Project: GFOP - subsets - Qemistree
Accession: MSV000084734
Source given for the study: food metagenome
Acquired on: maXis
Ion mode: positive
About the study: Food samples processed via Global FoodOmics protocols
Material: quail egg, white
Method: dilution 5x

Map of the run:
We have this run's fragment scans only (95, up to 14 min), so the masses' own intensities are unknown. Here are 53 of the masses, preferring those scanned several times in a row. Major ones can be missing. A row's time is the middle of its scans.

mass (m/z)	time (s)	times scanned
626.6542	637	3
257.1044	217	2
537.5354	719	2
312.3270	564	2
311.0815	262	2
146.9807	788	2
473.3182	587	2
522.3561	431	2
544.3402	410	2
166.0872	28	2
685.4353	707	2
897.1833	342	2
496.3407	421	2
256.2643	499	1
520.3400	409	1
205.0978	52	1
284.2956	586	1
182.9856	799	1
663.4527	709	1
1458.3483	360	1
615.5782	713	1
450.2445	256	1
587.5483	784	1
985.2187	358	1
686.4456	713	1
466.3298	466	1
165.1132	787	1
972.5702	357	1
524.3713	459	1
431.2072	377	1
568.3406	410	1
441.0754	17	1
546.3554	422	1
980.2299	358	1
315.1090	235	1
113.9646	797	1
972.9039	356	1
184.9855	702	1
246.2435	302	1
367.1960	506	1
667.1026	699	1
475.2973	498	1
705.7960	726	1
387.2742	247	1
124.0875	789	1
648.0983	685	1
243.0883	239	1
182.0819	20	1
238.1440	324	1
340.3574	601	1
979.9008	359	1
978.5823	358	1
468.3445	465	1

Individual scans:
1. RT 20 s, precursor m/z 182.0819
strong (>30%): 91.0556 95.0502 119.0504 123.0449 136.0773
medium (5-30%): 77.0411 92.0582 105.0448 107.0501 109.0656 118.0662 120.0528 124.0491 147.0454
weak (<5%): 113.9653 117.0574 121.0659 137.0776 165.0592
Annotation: C9H11NO3, seen as [M+H]+. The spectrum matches Tyrosine, NC(Cc1ccc(O)cc1)C(=O)O (MSI level 2). Class: Organic acids and derivatives > Carboxylic acids and derivatives.
Peaks:
147.0454 = C9H7O2+ (H2O + NH3 lost)
136.0773 = C8H10NO+ tyrosine immonium
123.0449 = C7H7O2+ (C2H5NO lost)
121.0659 = C8H9O+ (CH3NO2 lost)
119.0504 = C8H7O+ (CH5NO2 lost)
118.0662 = C8H8N+ (CH2O2 + H2O lost)
109.0656 = C7H9O+ (*Cc1ccc(O)cc1)
107.0501 = C7H7O+ hydroxybenzyl
95.0502 = C6H7O+ (*c1ccc(O)cc1)
91.0556 = C7H7+ benzyl/tropylium

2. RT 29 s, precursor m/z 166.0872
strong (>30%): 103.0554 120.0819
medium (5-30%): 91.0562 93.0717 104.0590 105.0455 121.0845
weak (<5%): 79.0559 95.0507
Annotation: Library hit: Phenylalanine; C9H11NO2; [M+H]+; NC(Cc1ccccc1)C(=O)O. Regioisomers cannot be ruled out by MS2. Class: Carboxylic acids and derivatives.
Peaks:
120.0819 = C8H10N+ phenylalanine immonium
103.0554 = C8H7+ (CH5NO2 lost)
95.0507 = C6H7O+ (C3H5NO lost)
93.0717 = C7H9+ (*Cc1ccccc1)
79.0559 = C6H7+ (*c1ccccc1)

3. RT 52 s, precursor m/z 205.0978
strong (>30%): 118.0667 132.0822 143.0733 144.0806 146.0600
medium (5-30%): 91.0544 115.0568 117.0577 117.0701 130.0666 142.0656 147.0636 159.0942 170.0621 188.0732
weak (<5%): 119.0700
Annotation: [M+H]+, C11H12N2O2, NC(Cc1c[nH]c2ccccc12)C(=O)O, Tryptophan [level 2] A positional isomer or stereoisomer could give the same spectrum.
Peaks:
188.0732 = C11H10NO2+ (NH3 lost)
170.0621 = C11H8NO+ (H2O + NH3 lost)
143.0733 = C10H9N+•
142.0656 = C10H8N+ (CH5NO2 lost)
132.0822 = C9H10N+ (*Cc1c[nH]c2ccccc12)
130.0666 = C9H8N+ indolylmethyl (quinolinium)
118.0667 = C8H8N+ (*c1c[nH]c2ccccc12)
117.0701 = C9H9+ (C2H4N2O2 lost)
91.0544 = C7H7+

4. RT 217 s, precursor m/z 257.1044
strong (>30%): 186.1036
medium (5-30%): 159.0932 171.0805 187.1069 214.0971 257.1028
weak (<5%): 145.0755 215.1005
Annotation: [M+H]+ of C13H12N4O2, probably Lumiflavin, Cc1cc2nc3c(O)nc(=O)nc-3n(C)c2cc1C. Estimated probability 0.80. Likely class: Pteridines and derivatives.
Ranked candidates for C13H12N4O2 [M+H]+:
Lumiflavin, Cc1cc2nc3c(O)nc(=O)nc-3n(C)c2cc1C, p=80%
other, p=20%
Peaks:
257.1028 = precursor
186.1036 = C11H12N3+ (C2HNO2 lost)
171.0805 = C10H9N3+•
159.0932 = C10H11N2+ (C3H2N2O2 lost)

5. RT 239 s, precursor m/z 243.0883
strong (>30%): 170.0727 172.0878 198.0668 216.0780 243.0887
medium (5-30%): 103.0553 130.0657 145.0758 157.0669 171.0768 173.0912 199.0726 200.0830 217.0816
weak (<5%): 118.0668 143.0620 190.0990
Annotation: Level 2: lumichrome | C12H10N4O2 | [M+H]+ | Cc1cc2nc3[nH]c(=O)[nH]c(=O)c3nc2cc1C. Class: Pteridines and derivatives.
Peaks:
243.0887 = precursor
216.0780 = C11H10N3O2+ (HCN lost)
200.0830 = C11H10N3O+ (HNCO lost)
198.0668 = C11H8N3O+ (CH3NO lost)
172.0878 = C10H10N3+ (C2HNO2 lost)
170.0727 = C10H8N3+ (C2H3NO2 lost)
130.0657 = C9H8N+
118.0668 = C8H8N+
103.0553 = C8H7+

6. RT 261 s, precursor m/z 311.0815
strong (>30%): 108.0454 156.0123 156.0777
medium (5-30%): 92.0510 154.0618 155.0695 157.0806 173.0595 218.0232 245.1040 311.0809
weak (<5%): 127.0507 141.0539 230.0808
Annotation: [M+H]+ of C12H14N4O4S, probably Sulfadimethoxine, COc1cc(NS(=O)(=O)c2ccc(N)cc2)nc(OC)n1. Estimated probability 0.79. Likely class: Benzene and substituted derivatives.
Ranked candidates for C12H14N4O4S [M+H]+:
Sulfadimethoxine, COc1cc(NS(=O)(=O)c2ccc(N)cc2)nc(OC)n1, p=79%
sulphamoprine, COc1cc(OC)nc(NS(=O)(=O)c2ccc(N)cc2)n1, p=9%
Sulfadoxine, COc1ncnc(NS(=O)(=O)c2ccc(N)cc2)c1OC, p=5%
other, p=7%
Peaks:
311.0809 = precursor
245.1040 = C12H13N4O2+ (H2O2S lost)
156.0777 = C6H10N3O2+ (*Nc1cc(OC)nc(OC)n1)
156.0123 = C6H6NO2S+ (*S(=O)(=O)c1ccc(N)cc1)
154.0618 = C6H8N3O2+ (*Nc1cc(OC)nc(OC)n1)
108.0454 = C6H6NO+
92.0510 = C6H6N+ (*c1ccc(N)cc1)

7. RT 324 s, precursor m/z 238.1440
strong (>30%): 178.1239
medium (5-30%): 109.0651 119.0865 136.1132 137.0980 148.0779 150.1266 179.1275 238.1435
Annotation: Likely formula C13H19NO3 ([M+H]+, ion C13H20NO3+). Estimated probability 0.86.
Peaks:
238.1435 = precursor
178.1239 = C11H16NO+ (C2H4O2 lost)
148.0779 = C9H10NO+ (C4H10O2 lost)
137.0980 = C9H13O+
136.1132 = C9H14N+
119.0865 = C9H11+
109.0651 = C7H9O+

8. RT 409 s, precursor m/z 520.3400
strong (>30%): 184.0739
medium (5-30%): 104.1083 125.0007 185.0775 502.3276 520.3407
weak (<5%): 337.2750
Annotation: Lipid: LPC 18:2 (C26H50NO7P, [M+H]+). The chain is known only by its carbons and double bonds.
Peaks:
520.3407 = precursor
184.0739 = C5H15NO4P+
125.0007 = C2H6O4P+
104.1083 = C5H14NO+

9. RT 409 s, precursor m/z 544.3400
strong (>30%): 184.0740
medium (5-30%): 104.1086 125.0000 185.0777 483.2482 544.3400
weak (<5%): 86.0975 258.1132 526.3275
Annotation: Fragments are those of a lysophosphatidylcholine. Mass fits LPC 20:4, C28H50NO7P, as [M+H]+.
Peaks:
544.3400 = precursor
184.0740 = C5H15NO4P+
125.0000 = C2H6O4P+
104.1086 = C5H14NO+
86.0975 = C5H12N+

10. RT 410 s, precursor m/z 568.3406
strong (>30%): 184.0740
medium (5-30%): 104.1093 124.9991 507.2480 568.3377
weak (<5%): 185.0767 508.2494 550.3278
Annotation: Probably LPC 22:6, C30H50NO7P, as [M+H]+. This scan alone may not settle the call. Estimated probability 0.80.
Peaks:
184.0740 = C5H15NO4P+

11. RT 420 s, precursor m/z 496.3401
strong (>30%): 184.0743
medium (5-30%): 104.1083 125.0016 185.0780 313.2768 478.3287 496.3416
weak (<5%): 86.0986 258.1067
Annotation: LPC 16:0, C24H50NO7P, [M+H]+; lysophosphatidylcholine by its class-specific fragments.
Peaks:
496.3416 = precursor
313.2768 = C19H37O3+
184.0743 = C5H15NO4P+
125.0016 = C2H6O4P+
104.1083 = C5H14NO+

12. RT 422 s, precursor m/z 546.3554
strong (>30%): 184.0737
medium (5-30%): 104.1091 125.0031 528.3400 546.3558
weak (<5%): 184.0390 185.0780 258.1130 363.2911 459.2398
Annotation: Lipid: LPC 20:3 (C28H52NO7P, [M+H]+). Double-bond position and branching are not determined.

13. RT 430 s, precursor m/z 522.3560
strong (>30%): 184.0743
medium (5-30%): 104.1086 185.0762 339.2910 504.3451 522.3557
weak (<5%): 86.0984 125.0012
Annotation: Fragments are those of a lysophosphatidylcholine. Mass fits LPC 18:1, C26H52NO7P, as [M+H]+. Double-bond position and branching are not determined.
Peaks:
522.3557 = precursor
339.2910 = C21H39O3+
184.0743 = C5H15NO4P+
104.1086 = C5H14NO+

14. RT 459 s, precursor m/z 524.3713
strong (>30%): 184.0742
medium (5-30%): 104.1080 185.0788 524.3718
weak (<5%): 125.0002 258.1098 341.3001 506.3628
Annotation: [M+H]+ of LPC 18:0, C26H54NO7P (rule-based lipid annotation).
Peaks:
524.3718 = precursor
184.0742 = C5H15NO4P+
125.0002 = C2H6O4P+
104.1080 = C5H14NO+

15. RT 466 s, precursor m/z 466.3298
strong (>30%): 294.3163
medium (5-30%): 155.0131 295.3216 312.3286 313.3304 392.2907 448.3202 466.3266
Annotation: Likely formula C23H48NO6P ([M+H]+, ion C23H49NO6P+). Estimated probability 0.98. Likely class: Glycerophospholipids.
Ranked candidates for C23H48NO6P [M+H]+:
CCCCCCCCC=CCCCCCCCCNCCOP(=O)(O)OCC(O)CO (in silico), p=9%
other, p=91%
Peaks:
448.3202 = C23H47NO5P+ (H2O lost)
312.3286 = C20H42NO+
294.3163 = C20H40N+

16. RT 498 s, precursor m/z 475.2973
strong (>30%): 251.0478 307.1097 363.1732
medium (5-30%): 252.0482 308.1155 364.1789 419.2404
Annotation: Likely formula C28H43O4P ([M+H]+, ion C28H44O4P+). Estimated probability 0.90. Likely class: Organic phosphoric acids and derivatives.
Peaks:
419.2404 = C24H36O4P+ (C4H8 lost)
363.1732 = C20H28O4P+
251.0478 = C12H12O4P+

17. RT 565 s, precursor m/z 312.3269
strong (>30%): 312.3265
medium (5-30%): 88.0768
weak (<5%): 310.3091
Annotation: Likely formula C20H41NO ([M+H]+, ion C20H42NO+). Estimated probability 0.70.
Peaks:
312.3265 = precursor
88.0768 = C4H10NO+

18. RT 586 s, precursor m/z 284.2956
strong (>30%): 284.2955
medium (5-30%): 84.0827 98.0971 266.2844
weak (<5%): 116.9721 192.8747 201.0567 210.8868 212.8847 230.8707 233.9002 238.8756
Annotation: Likely formula C18H37NO ([M+H]+, ion C18H38NO+).

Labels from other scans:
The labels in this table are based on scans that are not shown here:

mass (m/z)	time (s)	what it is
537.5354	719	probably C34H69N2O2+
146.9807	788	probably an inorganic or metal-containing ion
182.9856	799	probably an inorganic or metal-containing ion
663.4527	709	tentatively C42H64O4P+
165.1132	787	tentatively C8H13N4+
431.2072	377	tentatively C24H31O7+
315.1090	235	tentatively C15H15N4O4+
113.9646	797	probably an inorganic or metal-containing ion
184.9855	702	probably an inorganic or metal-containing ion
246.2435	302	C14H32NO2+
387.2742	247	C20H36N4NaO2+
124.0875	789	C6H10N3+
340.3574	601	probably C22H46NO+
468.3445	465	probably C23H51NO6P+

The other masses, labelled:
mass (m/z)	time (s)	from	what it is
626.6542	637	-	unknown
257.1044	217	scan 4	likely Lumiflavin, C13H12N4O2 [M+H]+
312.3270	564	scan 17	probably C20H41NO [M+H]+
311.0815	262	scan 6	likely Sulfadimethoxine, C12H14N4O4S [M+H]+, often an added standard
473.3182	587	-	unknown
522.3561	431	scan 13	LPC 18:1, C26H52NO7P [M+H]+
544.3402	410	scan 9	LPC 20:4, C28H50NO7P [M+H]+
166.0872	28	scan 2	putatively Phenylalanine, C9H11NO2 [M+H]+
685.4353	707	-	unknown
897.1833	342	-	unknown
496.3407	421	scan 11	LPC 16:0, C24H50NO7P [M+H]+
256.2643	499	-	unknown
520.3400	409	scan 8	LPC 18:2, C26H50NO7P [M+H]+
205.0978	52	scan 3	putatively Tryptophan, C11H12N2O2 [M+H]+
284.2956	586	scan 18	probably C18H37NO [M+H]+
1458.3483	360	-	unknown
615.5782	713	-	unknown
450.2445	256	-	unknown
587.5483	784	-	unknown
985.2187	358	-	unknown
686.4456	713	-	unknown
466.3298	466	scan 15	probably C23H48NO6P [M+H]+
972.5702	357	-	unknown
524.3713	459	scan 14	LPC 18:0, C26H54NO7P [M+H]+
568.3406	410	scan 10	likely LPC 22:6, C30H50NO7P [M+H]+
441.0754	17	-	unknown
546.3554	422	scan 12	LPC 20:3, C28H52NO7P [M+H]+
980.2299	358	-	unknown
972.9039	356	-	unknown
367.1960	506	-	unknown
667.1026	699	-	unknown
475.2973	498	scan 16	probably C28H43O4P [M+H]+
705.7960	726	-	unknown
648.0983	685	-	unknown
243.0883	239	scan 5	putatively lumichrome, C12H10N4O2 [M+H]+
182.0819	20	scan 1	putatively Tyrosine, C9H11NO3 [M+H]+
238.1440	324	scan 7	probably C13H19NO3 [M+H]+
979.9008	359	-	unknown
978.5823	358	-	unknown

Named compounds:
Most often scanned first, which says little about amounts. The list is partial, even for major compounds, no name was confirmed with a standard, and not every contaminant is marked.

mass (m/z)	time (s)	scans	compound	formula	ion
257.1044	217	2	likely Lumiflavin	C13H12N4O2	[M+H]+
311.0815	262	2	likely Sulfadimethoxine, often an added standard	C12H14N4O4S	[M+H]+
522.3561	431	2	LPC 18:1	C26H52NO7P	[M+H]+
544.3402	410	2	LPC 20:4	C28H50NO7P	[M+H]+
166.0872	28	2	putatively Phenylalanine	C9H11NO2	[M+H]+
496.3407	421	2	LPC 16:0	C24H50NO7P	[M+H]+
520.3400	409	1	LPC 18:2	C26H50NO7P	[M+H]+
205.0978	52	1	putatively Tryptophan	C11H12N2O2	[M+H]+
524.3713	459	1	LPC 18:0	C26H54NO7P	[M+H]+
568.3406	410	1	likely LPC 22:6	C30H50NO7P	[M+H]+
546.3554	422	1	LPC 20:3	C28H52NO7P	[M+H]+
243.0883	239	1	putatively lumichrome	C12H10N4O2	[M+H]+
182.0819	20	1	putatively Tyrosine	C9H11NO3	[M+H]+